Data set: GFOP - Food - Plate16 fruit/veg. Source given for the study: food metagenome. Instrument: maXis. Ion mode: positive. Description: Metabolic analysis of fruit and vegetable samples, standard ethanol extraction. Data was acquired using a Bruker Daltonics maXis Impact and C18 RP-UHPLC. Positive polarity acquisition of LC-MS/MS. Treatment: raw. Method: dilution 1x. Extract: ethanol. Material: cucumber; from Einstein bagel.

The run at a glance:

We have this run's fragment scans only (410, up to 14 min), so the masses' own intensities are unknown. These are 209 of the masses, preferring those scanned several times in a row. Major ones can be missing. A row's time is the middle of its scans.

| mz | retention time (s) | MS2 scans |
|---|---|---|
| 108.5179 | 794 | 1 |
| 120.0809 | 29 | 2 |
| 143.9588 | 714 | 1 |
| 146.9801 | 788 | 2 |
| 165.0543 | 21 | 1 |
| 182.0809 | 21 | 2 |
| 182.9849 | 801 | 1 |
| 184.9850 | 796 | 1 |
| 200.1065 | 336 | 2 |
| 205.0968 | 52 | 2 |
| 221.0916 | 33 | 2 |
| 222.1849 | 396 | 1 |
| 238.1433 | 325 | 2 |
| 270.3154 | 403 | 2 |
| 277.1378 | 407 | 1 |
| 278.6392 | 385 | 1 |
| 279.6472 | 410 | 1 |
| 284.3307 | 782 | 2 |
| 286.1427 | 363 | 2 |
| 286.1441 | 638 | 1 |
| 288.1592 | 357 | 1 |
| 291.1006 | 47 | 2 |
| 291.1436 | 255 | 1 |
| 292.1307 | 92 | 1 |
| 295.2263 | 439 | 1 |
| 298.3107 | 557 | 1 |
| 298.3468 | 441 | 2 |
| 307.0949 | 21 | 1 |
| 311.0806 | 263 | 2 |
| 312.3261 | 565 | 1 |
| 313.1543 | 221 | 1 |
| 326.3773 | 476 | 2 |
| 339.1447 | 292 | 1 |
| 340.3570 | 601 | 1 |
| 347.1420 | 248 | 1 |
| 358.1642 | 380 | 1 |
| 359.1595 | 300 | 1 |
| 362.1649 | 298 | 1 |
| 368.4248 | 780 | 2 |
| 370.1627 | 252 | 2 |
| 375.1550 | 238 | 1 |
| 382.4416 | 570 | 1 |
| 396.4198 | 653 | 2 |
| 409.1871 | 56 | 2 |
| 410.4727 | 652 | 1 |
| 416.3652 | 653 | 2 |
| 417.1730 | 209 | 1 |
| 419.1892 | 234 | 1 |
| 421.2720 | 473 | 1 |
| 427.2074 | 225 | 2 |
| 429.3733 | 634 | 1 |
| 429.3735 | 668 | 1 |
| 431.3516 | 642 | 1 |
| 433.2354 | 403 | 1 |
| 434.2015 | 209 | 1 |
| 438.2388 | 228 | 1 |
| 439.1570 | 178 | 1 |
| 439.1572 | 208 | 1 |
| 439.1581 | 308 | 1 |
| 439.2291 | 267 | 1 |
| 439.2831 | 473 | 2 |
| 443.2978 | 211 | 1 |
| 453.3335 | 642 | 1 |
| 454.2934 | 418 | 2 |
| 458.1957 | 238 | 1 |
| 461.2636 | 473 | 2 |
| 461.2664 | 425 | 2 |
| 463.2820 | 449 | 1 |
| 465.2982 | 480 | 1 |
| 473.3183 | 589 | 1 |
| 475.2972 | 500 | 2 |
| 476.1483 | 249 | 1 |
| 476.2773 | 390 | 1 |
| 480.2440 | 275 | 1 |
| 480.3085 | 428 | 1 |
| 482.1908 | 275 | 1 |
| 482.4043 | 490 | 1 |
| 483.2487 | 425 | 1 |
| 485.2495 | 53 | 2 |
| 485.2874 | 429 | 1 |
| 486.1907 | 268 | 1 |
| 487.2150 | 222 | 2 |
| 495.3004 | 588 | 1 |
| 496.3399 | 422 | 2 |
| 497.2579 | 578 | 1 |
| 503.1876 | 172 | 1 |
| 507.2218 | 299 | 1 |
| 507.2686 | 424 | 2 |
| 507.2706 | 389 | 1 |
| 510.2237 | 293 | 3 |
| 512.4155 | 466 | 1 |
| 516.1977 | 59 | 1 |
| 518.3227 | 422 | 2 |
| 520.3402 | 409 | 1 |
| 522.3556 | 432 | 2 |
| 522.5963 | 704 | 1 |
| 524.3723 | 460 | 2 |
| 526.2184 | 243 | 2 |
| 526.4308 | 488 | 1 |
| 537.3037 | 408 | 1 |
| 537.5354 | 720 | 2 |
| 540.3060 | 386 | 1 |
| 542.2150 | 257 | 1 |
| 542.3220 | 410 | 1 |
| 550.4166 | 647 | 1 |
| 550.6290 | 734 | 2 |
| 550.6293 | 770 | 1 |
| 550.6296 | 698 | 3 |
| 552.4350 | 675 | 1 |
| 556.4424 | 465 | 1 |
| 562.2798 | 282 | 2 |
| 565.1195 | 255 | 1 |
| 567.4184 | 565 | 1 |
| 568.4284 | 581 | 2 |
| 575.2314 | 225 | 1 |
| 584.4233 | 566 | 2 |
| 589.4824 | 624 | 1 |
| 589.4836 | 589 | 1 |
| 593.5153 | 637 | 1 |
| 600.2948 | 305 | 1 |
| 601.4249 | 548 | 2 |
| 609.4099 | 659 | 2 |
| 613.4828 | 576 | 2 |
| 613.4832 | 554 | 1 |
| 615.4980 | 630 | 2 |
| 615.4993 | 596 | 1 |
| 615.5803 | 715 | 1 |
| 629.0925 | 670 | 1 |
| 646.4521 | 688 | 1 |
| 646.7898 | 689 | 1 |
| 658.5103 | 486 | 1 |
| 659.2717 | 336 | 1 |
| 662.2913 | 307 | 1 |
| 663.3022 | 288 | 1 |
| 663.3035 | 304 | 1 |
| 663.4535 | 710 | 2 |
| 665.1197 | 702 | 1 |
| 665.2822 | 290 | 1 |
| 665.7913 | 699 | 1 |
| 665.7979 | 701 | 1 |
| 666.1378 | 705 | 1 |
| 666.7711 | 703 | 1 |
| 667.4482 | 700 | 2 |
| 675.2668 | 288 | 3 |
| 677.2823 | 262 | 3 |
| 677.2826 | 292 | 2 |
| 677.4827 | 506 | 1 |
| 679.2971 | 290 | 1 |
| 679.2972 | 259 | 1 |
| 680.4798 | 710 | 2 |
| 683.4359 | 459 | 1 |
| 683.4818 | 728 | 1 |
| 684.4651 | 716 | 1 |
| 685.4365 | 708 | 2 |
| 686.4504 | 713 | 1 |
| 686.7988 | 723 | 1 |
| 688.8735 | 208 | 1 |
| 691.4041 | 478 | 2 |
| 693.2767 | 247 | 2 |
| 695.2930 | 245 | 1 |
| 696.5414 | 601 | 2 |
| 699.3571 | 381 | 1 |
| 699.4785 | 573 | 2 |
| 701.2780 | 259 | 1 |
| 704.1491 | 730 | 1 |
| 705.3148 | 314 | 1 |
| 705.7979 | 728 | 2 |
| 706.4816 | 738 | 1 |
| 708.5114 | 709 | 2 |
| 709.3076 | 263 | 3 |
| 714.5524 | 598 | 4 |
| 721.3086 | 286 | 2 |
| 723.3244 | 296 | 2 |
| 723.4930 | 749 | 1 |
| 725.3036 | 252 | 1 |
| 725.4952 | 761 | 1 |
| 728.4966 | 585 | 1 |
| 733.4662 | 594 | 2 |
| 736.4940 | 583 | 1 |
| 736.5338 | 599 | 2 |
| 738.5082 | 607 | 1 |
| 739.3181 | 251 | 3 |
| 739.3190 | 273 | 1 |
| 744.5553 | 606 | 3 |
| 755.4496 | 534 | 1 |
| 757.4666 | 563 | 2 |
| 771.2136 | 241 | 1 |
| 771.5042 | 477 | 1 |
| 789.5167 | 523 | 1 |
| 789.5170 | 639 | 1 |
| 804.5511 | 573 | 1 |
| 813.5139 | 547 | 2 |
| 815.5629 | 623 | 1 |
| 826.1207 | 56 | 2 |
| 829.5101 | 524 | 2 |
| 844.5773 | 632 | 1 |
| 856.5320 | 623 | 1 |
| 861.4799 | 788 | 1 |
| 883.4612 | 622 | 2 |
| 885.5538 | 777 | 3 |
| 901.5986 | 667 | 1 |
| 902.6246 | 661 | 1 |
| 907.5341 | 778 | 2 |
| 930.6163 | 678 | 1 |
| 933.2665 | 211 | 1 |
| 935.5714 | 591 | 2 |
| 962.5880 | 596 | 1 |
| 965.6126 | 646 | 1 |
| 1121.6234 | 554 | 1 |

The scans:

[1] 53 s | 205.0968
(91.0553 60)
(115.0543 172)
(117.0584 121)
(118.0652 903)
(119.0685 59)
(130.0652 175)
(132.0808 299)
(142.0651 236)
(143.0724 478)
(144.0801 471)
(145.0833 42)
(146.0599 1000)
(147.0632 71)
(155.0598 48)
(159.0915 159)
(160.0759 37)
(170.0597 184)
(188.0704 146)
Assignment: Putatively Tryptophan (C11H12N2O2, [M+H]+): NC(Cc1c[nH]c2ccccc12)C(=O)O. Class: Organoheterocyclic compounds / Indoles and derivatives.
Fragment ions: m/z 115.0543 C9H7+ (C2H6N2O2 lost) | m/z 118.0652 C8H8N+ (*c1c[nH]c2ccccc12) | m/z 130.0652 C9H8N+ indolylmethyl (quinolinium) | m/z 132.0808 C9H10N+ (*Cc1c[nH]c2ccccc12) | m/z 142.0651 C10H8N+ (CH5NO2 lost) | m/z 143.0724 C10H9N+• | m/z 144.0801 C10H10N+ (CH3NO2 lost) | m/z 146.0599 C9H8NO+ (C2H5NO lost) | m/z 159.0915 C10H11N2+ tryptophan immonium | m/z 170.0597 C11H8NO+ (H2O + NH3 lost) | m/z 188.0704 C11H10NO2+ (NH3 lost)

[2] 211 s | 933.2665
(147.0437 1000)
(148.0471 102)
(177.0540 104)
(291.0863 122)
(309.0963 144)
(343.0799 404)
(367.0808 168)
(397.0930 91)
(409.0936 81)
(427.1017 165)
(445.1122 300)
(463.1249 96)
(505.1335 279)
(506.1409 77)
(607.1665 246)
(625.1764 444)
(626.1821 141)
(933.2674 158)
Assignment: Level 2: C43H48O23 | [M+H]+ | COc1cc(-c2cc(=O)c3c(O)c(C4OC(CO)C(O)C(OC5OC(CO)C(O)C(O)C5OC5OC(CO)C(O)C(O)C5O)C4OC(=O)C=Cc4ccc(O)cc4)c(O)cc3o2)ccc1O Stereochemistry is not determined. (Flavonoids).
Fragment ions: m/z 147.0437 C9H7O2+ | m/z 291.0863 C15H15O6+ | m/z 309.0963 C15H17O7+ | m/z 343.0799 C18H15O7+ | m/z 367.0808 C20H15O7+ | m/z 397.0930 C21H17O8+ | m/z 409.0936 C22H17O8+ | m/z 427.1017 C22H19O9+ | m/z 445.1122 C22H21O10+ | m/z 463.1249 C22H23O11+ | m/z 505.1335 C24H25O12+ | m/z 607.1665 C28H31O15+ | m/z 625.1764 C28H33O16+ | m/z 933.2674 C43H49O23+ (precursor)

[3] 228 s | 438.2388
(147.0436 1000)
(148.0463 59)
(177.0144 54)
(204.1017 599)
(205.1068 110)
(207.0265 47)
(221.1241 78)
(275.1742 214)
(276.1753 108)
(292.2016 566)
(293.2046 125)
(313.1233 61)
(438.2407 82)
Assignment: Tentative: Dicoumaroyl Spermidine (C25H31N3O4, [M+H]+), O=C(C=Cc1ccc(O)cc1)NCCCCNCCCNC(=O)C=Cc1ccc(O)cc1, or a close isomer. (Benzene and substituted derivatives).
Fragment ions: m/z 147.0436 C9H7O2+ | m/z 204.1017 C12H14NO2+ | m/z 275.1742 C16H23N2O2+ (C9H9NO2 lost) | m/z 276.1753 C20H22N+ (C5H10N2O4 lost) | m/z 292.2016 C16H26N3O2+ (C9H6O2 lost) | m/z 438.2407 C25H32N3O4+ (precursor)

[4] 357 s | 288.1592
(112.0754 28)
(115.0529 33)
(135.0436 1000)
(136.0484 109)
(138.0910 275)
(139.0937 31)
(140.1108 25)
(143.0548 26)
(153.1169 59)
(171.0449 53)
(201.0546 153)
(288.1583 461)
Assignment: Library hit: Piperanine; C17H21NO3; [M+H]+; O=C(C=CCCc1ccc2c(c1)OCO2)N1CCCCC1. Compound class: Organoheterocyclic compounds > Benzodioxoles.
Fragment ions: m/z 135.0436 C8H7O2+ methylenedioxybenzyl or methoxybenzoyl | m/z 138.0910 C8H12NO+ (*C=CC(=O)N1CCCCC1) | m/z 288.1583 C17H22NO3+ (precursor)

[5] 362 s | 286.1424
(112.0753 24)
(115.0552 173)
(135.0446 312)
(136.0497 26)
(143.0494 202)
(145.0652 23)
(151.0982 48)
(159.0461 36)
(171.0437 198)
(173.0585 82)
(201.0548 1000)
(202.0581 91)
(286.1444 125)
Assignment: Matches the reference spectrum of Piperine. Formula C17H19NO3, ion [M+H]+, structure O=C(C=CC=Cc1ccc2c(c1)OCO2)N1CCCCC1. (Alkaloids and derivatives).
Fragment ions: m/z 112.0753 C6H10NO+ (*C(=O)N1CCCCC1) | m/z 115.0552 C9H7+ (C8H13NO3 lost) | m/z 135.0446 C8H7O2+ (C9H13NO lost) | m/z 143.0494 C10H7O+ (C7H13NO2 lost) | m/z 171.0437 C11H7O2+ (C6H13NO lost) | m/z 201.0548 C12H9O3+ (*C(=O)C=CC=Cc1ccc2c(c1)OCO2) | m/z 286.1444 C17H20NO3+ (precursor)

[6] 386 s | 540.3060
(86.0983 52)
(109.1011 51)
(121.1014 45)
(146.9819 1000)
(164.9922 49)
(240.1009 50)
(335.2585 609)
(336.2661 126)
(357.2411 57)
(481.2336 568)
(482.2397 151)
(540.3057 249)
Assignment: A weak lead: LPC 18:3, C26H48NO7P, [M+Na]+.
Fragment ions: m/z 109.1011 C8H13+ | m/z 121.1014 C9H13+ | m/z 146.9819 C2H5NaO4P+ | m/z 164.9922 C2H7NaO5P+ | m/z 335.2585 C21H35O3+ | m/z 481.2336 C23H39NaO7P+ (C3H9N lost) | m/z 540.3057 C26H48NNaO7P+ (precursor)

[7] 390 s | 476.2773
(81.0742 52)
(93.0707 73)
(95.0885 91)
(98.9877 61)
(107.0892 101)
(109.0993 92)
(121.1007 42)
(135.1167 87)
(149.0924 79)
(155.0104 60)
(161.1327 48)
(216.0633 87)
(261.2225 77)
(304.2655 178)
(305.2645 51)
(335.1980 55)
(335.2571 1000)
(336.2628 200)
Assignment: [M+H]+ of LPE 18:3, C23H42NO7P (rule-based lipid annotation).
Fragment ions: m/z 93.0707 C7H9+ | m/z 121.1007 C9H13+ | m/z 135.1167 C10H15+ | m/z 155.0104 C3H8O5P+ | m/z 161.1327 C12H17+ | m/z 216.0633 C5H15NO6P+ | m/z 261.2225 C18H29O+ | m/z 335.1980 C16H32O5P+ (C7H11NO2 lost) | m/z 335.2571 C21H35O3+ (C2H8NO4P lost)

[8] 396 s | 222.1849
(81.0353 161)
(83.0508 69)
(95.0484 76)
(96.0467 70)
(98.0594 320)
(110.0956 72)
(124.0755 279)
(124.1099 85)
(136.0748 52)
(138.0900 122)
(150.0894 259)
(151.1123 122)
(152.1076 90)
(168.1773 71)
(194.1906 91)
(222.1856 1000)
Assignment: Probably FA 10:2 amide of pyrrolidine, C14H23NO, as [M+H]+.
Fragment ions: m/z 95.0484 C6H7O+ (C8H17N lost) | m/z 98.0594 C5H8NO+ (C9H16 lost) | m/z 110.0956 C7H12N+ (C7H12O lost) | m/z 124.0755 C7H10NO+ (C7H14 lost) | m/z 136.0748 C8H10NO+ (C6H14 lost) | m/z 151.1123 C10H15O+ (C4H9N lost) | m/z 152.1076 C9H14NO+ (C5H10 lost) | m/z 194.1906 C13H24N+ (CO lost) | m/z 222.1856 C14H24NO+ (precursor)

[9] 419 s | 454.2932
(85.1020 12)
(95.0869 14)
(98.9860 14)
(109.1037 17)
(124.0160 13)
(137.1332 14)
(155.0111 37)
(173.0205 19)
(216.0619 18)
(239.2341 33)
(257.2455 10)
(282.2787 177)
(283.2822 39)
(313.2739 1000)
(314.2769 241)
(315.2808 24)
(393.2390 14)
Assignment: Lipid: LPE 16:0 (C21H44NO7P, [M+H]+).
Fragment ions: m/z 282.2787 C18H36NO+ (C3H9O6P lost) | m/z 313.2739 C19H37O3+ (C2H8NO4P lost)

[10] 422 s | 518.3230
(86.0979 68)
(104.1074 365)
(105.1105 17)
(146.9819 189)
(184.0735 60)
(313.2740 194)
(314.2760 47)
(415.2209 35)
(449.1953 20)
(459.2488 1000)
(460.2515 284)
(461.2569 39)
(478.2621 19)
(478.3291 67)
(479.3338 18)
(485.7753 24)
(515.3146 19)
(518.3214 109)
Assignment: [M+Na]+ of C24H50NO7P. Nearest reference: LPC 16:0; the fit is partial. Class: lysophosphatidylcholine.
Fragment ions: m/z 104.1074 C5H14NO+ | m/z 146.9819 C2H5NaO4P+ | m/z 313.2740 C19H37O3+ | m/z 415.2209 C19H37NaO6P+ (C5H13NO lost) | m/z 459.2488 C21H41NaO7P+ (C3H9N lost)

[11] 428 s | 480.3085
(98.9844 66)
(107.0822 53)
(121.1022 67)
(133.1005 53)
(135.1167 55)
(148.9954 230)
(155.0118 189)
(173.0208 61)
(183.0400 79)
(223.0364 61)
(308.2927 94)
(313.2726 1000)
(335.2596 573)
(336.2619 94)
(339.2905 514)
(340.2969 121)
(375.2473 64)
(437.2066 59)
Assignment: Level 3: LPE 18:1 | C23H46NO7P | [M+H]+. Double-bond position and branching are not determined.
Fragment ions: m/z 98.9844 H4O4P+ | m/z 121.1022 C9H13+ | m/z 133.1005 C10H13+ | m/z 135.1167 C10H15+ | m/z 173.0208 C3H10O6P+ | m/z 223.0364 C7H12O6P+ | m/z 313.2726 C19H37O3+ (C4H10NO4P lost) | m/z 335.2596 C21H35O3+ | m/z 339.2905 C21H39O3+ (C2H8NO4P lost)

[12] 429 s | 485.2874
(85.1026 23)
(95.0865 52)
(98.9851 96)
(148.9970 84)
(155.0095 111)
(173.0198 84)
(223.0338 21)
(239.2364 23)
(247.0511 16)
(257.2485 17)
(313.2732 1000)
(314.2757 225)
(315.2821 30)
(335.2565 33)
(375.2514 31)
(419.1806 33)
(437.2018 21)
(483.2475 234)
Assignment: Probably LPG 16:0, C22H45O9P, as [M+H]+. Another ion of the same compound would help confirm this.
Fragment ions: m/z 95.0865 C7H11+ | m/z 98.9851 H4O4P+ | m/z 155.0095 C3H8O5P+ | m/z 313.2732 C19H37O3+ (C3H9O6P lost)

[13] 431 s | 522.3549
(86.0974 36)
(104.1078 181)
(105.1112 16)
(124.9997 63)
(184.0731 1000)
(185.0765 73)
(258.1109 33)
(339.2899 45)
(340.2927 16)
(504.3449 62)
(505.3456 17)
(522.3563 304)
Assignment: Fragments are those of a lysophosphatidylcholine. Mass fits LPC 18:1, C26H52NO7P, as [M+H]+.
Fragment ions: m/z 104.1078 C5H14NO+ | m/z 124.9997 C2H6O4P+ | m/z 184.0731 C5H15NO4P+ | m/z 339.2899 C21H39O3+ (C5H14NO4P lost) | m/z 504.3449 C26H51NO6P+ (H2O lost) | m/z 522.3563 C26H53NO7P+ (precursor)

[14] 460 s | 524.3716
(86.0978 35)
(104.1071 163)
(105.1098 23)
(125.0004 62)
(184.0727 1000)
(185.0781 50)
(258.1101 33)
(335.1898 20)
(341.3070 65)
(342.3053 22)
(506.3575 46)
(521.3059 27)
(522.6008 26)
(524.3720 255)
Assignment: Fragments are those of a lysophosphatidylcholine. Mass fits LPC 18:0, C26H54NO7P, as [M+H]+.
Fragment ions: m/z 104.1071 C5H14NO+ | m/z 125.0004 C2H6O4P+ | m/z 184.0727 C5H15NO4P+ | m/z 341.3070 C21H41O3+ (C5H14NO4P lost) | m/z 524.3720 C26H55NO7P+ (precursor)

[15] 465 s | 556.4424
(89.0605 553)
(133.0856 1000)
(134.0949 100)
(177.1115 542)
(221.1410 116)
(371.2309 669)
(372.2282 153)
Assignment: Likely Octaethylene glycol monododecyl ether, CCCCCCCCCCCCOCCOCCOCCOCCOCCOCCOCCOCCO or a close isomer (C28H58O9, [M+NH4]+). Likely class: Organooxygen compounds.
Fragment ions: m/z 89.0605 C4H9O2+ | m/z 133.0856 C6H13O3+ | m/z 177.1115 C8H17O4+ | m/z 221.1410 C13H19NO2+•

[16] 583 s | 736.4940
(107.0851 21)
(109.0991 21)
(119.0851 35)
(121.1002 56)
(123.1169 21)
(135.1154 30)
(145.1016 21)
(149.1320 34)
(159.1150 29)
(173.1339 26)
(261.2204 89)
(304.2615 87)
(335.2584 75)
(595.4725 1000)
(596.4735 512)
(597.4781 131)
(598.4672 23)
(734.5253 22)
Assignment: Fragments are those of a phosphatidylethanolamine. Mass fits PE 36:6, C41H70NO8P, as [M+H]+.
Fragment ions: m/z 261.2204 C18H29O+ | m/z 335.2584 C21H35O3+ | m/z 595.4725 C39H63O4+ (C2H8NO4P lost)

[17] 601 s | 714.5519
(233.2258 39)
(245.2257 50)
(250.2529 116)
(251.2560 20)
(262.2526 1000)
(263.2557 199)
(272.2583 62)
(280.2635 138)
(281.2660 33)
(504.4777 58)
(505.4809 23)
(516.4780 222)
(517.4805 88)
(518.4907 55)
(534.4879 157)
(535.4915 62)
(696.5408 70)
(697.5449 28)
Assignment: A weak lead: HexCer 34:2;O3, C40H75NO9, [M+H]+.
Fragment ions: m/z 245.2257 C18H29+ | m/z 250.2529 C17H32N+ | m/z 262.2526 C18H32N+ | m/z 272.2583 C16H34NO2+ | m/z 280.2635 C18H34NO+ | m/z 504.4777 C33H62NO2+ | m/z 516.4780 C34H62NO2+ (C6H14O7 lost) | m/z 518.4907 C34H64NO2+ (C6H12O7 lost) | m/z 534.4879 C34H64NO3+ (C6H12O6 lost) | m/z 696.5408 C40H74NO8+ (H2O lost)

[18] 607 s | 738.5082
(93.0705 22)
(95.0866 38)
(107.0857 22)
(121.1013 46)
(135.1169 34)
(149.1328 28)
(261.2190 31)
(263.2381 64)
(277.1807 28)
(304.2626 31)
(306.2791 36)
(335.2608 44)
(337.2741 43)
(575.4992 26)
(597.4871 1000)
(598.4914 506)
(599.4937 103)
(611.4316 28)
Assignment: Lipid: PE 36:5 (C41H72NO8P, [M+H]+). Sum composition; the individual chains are not resolved.
Fragment ions: m/z 121.1013 C9H13+ | m/z 263.2381 C18H31O+ | m/z 337.2741 C21H37O3+ | m/z 597.4871 C39H65O4+ (C2H8NO4P lost)

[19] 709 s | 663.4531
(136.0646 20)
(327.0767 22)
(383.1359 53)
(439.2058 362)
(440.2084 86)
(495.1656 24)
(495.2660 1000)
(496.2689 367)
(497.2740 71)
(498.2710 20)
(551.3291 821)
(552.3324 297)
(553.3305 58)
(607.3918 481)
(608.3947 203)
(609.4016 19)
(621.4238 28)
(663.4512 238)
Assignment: Level 2: Tris(2,4-di-tert-butylphenyl)phosphate | C42H63O4P | [M+H]+ | CC(C)(C)c1ccc(OP(=O)(Oc2ccc(C(C)(C)C)cc2C(C)(C)C)Oc2ccc(C(C)(C)C)cc2C(C)(C)C)c(C(C)(C)C)c1. Class: Organic phosphoric acids and derivatives.
Fragment ions: m/z 327.0767 C18H16O4P+ | m/z 439.2058 C26H32O4P+ | m/z 495.2660 C30H40O4P+ (C12H24 lost) | m/z 551.3291 C34H48O4P+ (C8H16 lost) | m/z 607.3918 C38H56O4P+ (C4H8 lost) | m/z 663.4512 C42H64O4P+ (precursor)

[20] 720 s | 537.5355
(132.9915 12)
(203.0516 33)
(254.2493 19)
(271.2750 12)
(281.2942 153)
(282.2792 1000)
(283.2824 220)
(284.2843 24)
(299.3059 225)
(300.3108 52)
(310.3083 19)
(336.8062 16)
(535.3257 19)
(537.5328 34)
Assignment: [M+H]+ of C34H68N2O2; a weak lead is N-[2-(hexadecanoylamino)ethyl]hexadecanamide, CCCCCCCCCCCCCCCC(=O)NCCNC(=O)CCCCCCCCCCCCCCC or something close to it. Likely class: Fatty Acyls.
Fragment ions: m/z 281.2942 C18H37N2+ | m/z 282.2792 C18H36NO+ | m/z 299.3059 C18H39N2O+ | m/z 537.5328 C34H69N2O2+ (precursor)

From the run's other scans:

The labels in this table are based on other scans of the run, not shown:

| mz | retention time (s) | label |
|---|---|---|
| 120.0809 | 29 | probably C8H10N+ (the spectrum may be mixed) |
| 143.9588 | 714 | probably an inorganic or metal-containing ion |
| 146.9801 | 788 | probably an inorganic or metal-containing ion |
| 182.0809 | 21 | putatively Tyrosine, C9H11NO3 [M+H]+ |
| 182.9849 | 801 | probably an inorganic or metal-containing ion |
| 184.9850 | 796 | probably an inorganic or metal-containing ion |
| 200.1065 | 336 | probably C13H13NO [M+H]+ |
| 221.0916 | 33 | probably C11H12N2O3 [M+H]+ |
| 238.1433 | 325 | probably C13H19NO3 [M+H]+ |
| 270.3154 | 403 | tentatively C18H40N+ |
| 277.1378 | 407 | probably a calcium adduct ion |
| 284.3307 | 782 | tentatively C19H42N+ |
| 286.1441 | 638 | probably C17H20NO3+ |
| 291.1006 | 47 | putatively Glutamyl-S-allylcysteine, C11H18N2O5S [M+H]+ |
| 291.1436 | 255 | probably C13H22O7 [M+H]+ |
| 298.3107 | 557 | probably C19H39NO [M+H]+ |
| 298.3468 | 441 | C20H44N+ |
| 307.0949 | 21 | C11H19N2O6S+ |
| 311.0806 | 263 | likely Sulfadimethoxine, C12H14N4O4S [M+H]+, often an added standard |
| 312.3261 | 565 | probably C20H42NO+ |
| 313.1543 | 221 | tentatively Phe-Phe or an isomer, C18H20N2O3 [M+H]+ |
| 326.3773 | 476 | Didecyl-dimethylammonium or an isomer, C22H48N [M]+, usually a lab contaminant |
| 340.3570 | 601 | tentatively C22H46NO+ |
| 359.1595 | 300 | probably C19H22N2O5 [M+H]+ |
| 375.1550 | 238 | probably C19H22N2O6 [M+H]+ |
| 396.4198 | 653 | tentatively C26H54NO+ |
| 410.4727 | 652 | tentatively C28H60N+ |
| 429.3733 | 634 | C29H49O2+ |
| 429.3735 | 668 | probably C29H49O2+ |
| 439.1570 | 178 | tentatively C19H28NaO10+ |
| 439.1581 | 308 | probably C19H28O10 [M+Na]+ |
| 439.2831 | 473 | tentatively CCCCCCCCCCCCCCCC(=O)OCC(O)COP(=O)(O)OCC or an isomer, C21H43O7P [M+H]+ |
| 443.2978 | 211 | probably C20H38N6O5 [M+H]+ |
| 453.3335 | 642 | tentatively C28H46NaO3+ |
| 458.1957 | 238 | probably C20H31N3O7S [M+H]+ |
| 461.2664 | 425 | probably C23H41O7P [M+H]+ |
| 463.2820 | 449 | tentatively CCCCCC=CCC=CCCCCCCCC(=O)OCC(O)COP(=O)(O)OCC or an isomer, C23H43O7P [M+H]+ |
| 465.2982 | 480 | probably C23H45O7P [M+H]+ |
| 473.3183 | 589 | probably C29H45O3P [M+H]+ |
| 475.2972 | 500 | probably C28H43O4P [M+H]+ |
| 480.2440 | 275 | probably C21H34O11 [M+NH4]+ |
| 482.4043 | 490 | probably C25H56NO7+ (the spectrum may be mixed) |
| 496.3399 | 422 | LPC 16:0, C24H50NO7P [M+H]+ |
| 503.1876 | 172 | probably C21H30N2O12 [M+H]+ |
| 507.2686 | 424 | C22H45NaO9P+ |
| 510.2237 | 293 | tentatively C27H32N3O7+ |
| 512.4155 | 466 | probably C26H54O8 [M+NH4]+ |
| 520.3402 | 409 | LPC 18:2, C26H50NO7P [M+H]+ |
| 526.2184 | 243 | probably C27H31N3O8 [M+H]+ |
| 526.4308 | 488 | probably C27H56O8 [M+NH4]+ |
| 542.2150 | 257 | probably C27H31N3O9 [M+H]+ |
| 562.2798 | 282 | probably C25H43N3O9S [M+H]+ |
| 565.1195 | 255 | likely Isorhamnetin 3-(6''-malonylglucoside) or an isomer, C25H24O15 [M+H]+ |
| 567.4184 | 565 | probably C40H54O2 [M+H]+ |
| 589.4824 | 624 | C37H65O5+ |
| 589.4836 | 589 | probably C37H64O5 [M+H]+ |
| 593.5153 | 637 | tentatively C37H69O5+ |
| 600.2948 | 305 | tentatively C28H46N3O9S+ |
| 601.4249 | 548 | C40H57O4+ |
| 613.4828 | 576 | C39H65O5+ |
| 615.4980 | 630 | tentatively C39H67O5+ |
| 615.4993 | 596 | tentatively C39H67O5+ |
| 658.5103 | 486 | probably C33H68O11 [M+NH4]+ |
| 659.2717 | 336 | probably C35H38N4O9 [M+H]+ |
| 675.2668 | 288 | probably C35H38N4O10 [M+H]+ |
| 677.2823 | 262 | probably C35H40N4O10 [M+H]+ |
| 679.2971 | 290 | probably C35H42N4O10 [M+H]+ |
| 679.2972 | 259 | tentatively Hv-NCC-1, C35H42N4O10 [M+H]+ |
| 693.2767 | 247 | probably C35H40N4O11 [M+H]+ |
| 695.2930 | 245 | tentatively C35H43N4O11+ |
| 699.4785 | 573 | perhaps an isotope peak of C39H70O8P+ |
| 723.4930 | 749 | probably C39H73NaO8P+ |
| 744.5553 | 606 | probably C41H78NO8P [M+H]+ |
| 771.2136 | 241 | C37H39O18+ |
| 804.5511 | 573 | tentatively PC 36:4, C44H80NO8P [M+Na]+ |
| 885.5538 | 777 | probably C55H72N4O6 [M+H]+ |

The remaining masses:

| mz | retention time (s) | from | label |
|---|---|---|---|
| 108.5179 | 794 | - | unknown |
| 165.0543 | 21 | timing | probably [M+H-NH3]+ of the molecule that gives 182.0809 (putatively Tyrosine) |
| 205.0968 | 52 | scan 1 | putatively Tryptophan, C11H12N2O2 [M+H]+ |
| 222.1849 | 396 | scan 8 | likely FA 10:2 amide of pyrrolidine, C14H23NO [M+H]+ |
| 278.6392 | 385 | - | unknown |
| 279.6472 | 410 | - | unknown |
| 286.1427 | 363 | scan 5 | putatively Piperine, C17H19NO3 [M+H]+ |
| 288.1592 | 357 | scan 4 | putatively Piperanine, C17H21NO3 [M+H]+ |
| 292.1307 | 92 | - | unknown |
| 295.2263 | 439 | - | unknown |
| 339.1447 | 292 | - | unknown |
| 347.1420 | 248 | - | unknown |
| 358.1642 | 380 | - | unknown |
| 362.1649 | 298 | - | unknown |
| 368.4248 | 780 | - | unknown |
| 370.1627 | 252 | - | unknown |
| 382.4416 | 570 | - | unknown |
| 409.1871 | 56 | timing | probably [2M+H]+ of the molecule that gives 205.0968 (putatively Tryptophan) |
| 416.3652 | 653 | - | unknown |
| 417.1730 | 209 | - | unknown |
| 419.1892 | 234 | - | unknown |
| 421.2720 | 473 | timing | probably [M+H-H2O]+ of the molecule that gives 439.2831 (tentatively CCCCCCCCCCCCCCCC(=O)OCC(O)COP(=O)(O)OCC or an isomer) |
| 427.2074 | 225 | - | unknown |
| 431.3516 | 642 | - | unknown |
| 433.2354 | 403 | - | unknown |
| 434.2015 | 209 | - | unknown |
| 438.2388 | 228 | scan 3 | tentatively Dicoumaroyl Spermidine or an isomer, C25H31N3O4 [M+H]+ |
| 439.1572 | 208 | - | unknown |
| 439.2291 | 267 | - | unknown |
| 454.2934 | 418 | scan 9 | LPE 16:0, C21H44NO7P [M+H]+ |
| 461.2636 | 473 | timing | probably [M+Na]+ of the molecule that gives 439.2831 (tentatively CCCCCCCCCCCCCCCC(=O)OCC(O)COP(=O)(O)OCC or an isomer) |
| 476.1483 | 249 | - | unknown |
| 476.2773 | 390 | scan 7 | LPE 18:3, C23H42NO7P [M+H]+ |
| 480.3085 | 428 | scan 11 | LPE 18:1, C23H46NO7P [M+H]+ |
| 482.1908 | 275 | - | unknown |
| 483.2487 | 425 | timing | probably [M+Na]+ of the molecule that gives 461.2664 (C23H41O7P) |
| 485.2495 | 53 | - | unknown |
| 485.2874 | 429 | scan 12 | likely LPG 16:0, C22H45O9P [M+H]+ |
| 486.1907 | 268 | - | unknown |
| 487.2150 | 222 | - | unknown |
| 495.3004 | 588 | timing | probably [M+Na]+ of the molecule that gives 473.3183 (C29H45O3P) |
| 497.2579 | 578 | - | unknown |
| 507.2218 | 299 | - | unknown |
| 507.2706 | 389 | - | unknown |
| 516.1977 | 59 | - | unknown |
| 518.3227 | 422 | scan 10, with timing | probably [M+Na]+ of the molecule that gives 496.3399 (LPC 16:0) |
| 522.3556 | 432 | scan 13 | LPC 18:1, C26H52NO7P [M+H]+ |
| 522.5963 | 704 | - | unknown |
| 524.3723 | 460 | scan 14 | LPC 18:0, C26H54NO7P [M+H]+ |
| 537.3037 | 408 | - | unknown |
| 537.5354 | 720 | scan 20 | tentatively N-[2-(hexadecanoylamino)ethyl]hexadecanamide or an isomer, C34H68N2O2 [M+H]+, usually a lab contaminant |
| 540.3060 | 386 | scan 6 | tentatively LPC 18:3, C26H48NO7P [M+Na]+ |
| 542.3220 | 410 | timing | probably [M+Na]+ of the molecule that gives 520.3402 (LPC 18:2) |
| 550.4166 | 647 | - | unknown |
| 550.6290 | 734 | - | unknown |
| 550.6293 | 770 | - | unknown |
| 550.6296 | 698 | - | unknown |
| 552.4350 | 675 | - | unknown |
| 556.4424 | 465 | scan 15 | likely Octaethylene glycol monododecyl ether or an isomer, C28H58O9 [M+NH4]+, usually a lab contaminant |
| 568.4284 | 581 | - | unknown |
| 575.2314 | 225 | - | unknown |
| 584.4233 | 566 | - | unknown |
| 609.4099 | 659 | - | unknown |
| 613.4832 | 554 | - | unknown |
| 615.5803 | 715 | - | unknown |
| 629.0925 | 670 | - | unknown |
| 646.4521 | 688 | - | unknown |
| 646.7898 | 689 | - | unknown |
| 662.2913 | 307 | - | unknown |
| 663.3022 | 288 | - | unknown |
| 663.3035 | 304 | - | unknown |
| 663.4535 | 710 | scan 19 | putatively Tris(2,4-di-tert-butylphenyl)phosphate, C42H63O4P [M+H]+, usually a lab contaminant |
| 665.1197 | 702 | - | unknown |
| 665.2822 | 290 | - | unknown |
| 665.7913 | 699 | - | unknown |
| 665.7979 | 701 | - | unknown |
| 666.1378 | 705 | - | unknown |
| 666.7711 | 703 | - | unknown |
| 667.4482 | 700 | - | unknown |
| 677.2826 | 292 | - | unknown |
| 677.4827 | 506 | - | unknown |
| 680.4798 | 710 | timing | probably [M+NH4]+ of the molecule that gives 663.4535 (putatively Tris(2,4-di-tert-butylphenyl)phosphate), usually a lab contaminant |
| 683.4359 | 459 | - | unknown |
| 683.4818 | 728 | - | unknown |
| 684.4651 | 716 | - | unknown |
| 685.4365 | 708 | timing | probably [M+Na]+ of the molecule that gives 663.4535 (putatively Tris(2,4-di-tert-butylphenyl)phosphate), usually a lab contaminant |
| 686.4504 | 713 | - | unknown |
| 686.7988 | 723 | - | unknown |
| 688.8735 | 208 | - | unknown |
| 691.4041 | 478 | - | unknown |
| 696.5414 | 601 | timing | probably [M+H-H2O]+ of the molecule that gives 714.5524 (tentatively HexCer 34:2;O3) |
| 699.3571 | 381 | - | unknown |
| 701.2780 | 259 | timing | probably [M+Na]+ of the molecule that gives 679.2972 (tentatively Hv-NCC-1) |
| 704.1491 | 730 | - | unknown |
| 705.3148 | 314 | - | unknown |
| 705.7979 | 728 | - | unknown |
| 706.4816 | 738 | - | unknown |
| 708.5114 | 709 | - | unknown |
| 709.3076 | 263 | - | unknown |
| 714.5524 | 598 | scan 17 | tentatively HexCer 34:2;O3, C40H75NO9 [M+H]+ |
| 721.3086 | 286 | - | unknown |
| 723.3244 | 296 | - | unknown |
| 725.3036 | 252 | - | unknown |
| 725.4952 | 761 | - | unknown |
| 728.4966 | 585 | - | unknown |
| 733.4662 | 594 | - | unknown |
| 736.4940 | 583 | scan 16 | PE 36:6, C41H70NO8P [M+H]+ |
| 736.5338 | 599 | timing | probably [M+Na]+ of the molecule that gives 714.5524 (tentatively HexCer 34:2;O3) |
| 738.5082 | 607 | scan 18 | PE 36:5, C41H72NO8P [M+H]+ |
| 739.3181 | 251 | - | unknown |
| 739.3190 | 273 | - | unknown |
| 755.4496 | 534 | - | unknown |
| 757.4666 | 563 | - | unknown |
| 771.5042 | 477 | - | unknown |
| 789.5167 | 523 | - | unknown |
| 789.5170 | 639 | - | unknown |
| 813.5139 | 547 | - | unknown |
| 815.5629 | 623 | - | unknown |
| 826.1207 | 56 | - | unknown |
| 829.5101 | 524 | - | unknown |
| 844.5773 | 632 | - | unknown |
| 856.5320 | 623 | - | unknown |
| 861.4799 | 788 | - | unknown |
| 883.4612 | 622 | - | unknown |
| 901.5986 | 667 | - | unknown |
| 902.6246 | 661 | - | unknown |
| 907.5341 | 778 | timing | probably [M+Na]+ of the molecule that gives 885.5538 (C55H72N4O6) |
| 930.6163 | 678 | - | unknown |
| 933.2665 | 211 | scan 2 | putatively COc1cc(-c2cc(=O)c3c(O)c(C4OC(CO)C(O)C(OC5OC(CO)C(O)C(O)C5OC5OC(CO)C(O)C(O)C5O)C4OC(=O)C=Cc4ccc(O)cc4)c(O)cc3o2)ccc1O or an isomer, C43H48O23 [M+H]+ |
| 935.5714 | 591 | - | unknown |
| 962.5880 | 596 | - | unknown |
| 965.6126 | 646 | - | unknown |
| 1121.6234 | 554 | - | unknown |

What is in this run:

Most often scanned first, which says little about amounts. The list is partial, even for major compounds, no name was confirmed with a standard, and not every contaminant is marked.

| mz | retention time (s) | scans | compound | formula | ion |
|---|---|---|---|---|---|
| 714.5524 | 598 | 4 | tentatively HexCer 34:2;O3 | C40H75NO9 | [M+H]+ |
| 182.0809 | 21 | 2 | putatively Tyrosine | C9H11NO3 | [M+H]+ |
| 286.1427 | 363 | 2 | putatively Piperine | C17H19NO3 | [M+H]+ |
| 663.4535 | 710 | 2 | putatively Tris(2,4-di-tert-butylphenyl)phosphate, usually a lab contaminant | C42H63O4P | [M+H]+ |
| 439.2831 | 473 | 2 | tentatively CCCCCCCCCCCCCCCC(=O)OCC(O)COP(=O)(O)OCC or an isomer | C21H43O7P | [M+H]+ |
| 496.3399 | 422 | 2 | LPC 16:0 | C24H50NO7P | [M+H]+ |
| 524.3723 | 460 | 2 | LPC 18:0 | C26H54NO7P | [M+H]+ |
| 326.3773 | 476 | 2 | Didecyl-dimethylammonium or an isomer, usually a lab contaminant | C22H48N | [M]+ |
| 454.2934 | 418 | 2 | LPE 16:0 | C21H44NO7P | [M+H]+ |
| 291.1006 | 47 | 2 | putatively Glutamyl-S-allylcysteine | C11H18N2O5S | [M+H]+ |
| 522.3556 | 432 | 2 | LPC 18:1 | C26H52NO7P | [M+H]+ |
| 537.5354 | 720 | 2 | tentatively N-[2-(hexadecanoylamino)ethyl]hexadecanamide or an isomer, usually a lab contaminant | C34H68N2O2 | [M+H]+ |
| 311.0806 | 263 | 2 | likely Sulfadimethoxine, often an added standard | C12H14N4O4S | [M+H]+ |
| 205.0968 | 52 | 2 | putatively Tryptophan | C11H12N2O2 | [M+H]+ |
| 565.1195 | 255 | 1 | likely Isorhamnetin 3-(6''-malonylglucoside) or an isomer | C25H24O15 | [M+H]+ |
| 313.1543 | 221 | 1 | tentatively Phe-Phe or an isomer | C18H20N2O3 | [M+H]+ |
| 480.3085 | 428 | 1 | LPE 18:1 | C23H46NO7P | [M+H]+ |
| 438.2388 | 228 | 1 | tentatively Dicoumaroyl Spermidine or an isomer | C25H31N3O4 | [M+H]+ |
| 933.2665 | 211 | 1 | putatively COc1cc(-c2cc(=O)c3c(O)c(C4OC(CO)C(O)C(OC5OC(CO)C(O)C(O)C5OC5OC(CO)C(O)C(O)C5O)C4OC(=O)C=Cc4ccc(O)cc4)c(O)cc3o2)ccc1O or an isomer | C43H48O23 | [M+H]+ |
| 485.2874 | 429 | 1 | likely LPG 16:0 | C22H45O9P | [M+H]+ |
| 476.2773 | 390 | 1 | LPE 18:3 | C23H42NO7P | [M+H]+ |
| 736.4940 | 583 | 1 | PE 36:6 | C41H70NO8P | [M+H]+ |
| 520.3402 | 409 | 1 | LPC 18:2 | C26H50NO7P | [M+H]+ |
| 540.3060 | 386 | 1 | tentatively LPC 18:3 | C26H48NO7P | [M+Na]+ |
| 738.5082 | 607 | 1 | PE 36:5 | C41H72NO8P | [M+H]+ |
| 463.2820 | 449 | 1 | tentatively CCCCCC=CCC=CCCCCCCCC(=O)OCC(O)COP(=O)(O)OCC or an isomer | C23H43O7P | [M+H]+ |
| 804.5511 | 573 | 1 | tentatively PC 36:4 | C44H80NO8P | [M+Na]+ |
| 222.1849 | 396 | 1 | likely FA 10:2 amide of pyrrolidine | C14H23NO | [M+H]+ |
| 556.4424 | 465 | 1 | likely Octaethylene glycol monododecyl ether or an isomer, usually a lab contaminant | C28H58O9 | [M+NH4]+ |
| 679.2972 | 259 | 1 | tentatively Hv-NCC-1 | C35H42N4O10 | [M+H]+ |
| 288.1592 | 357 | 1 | putatively Piperanine | C17H21NO3 | [M+H]+ |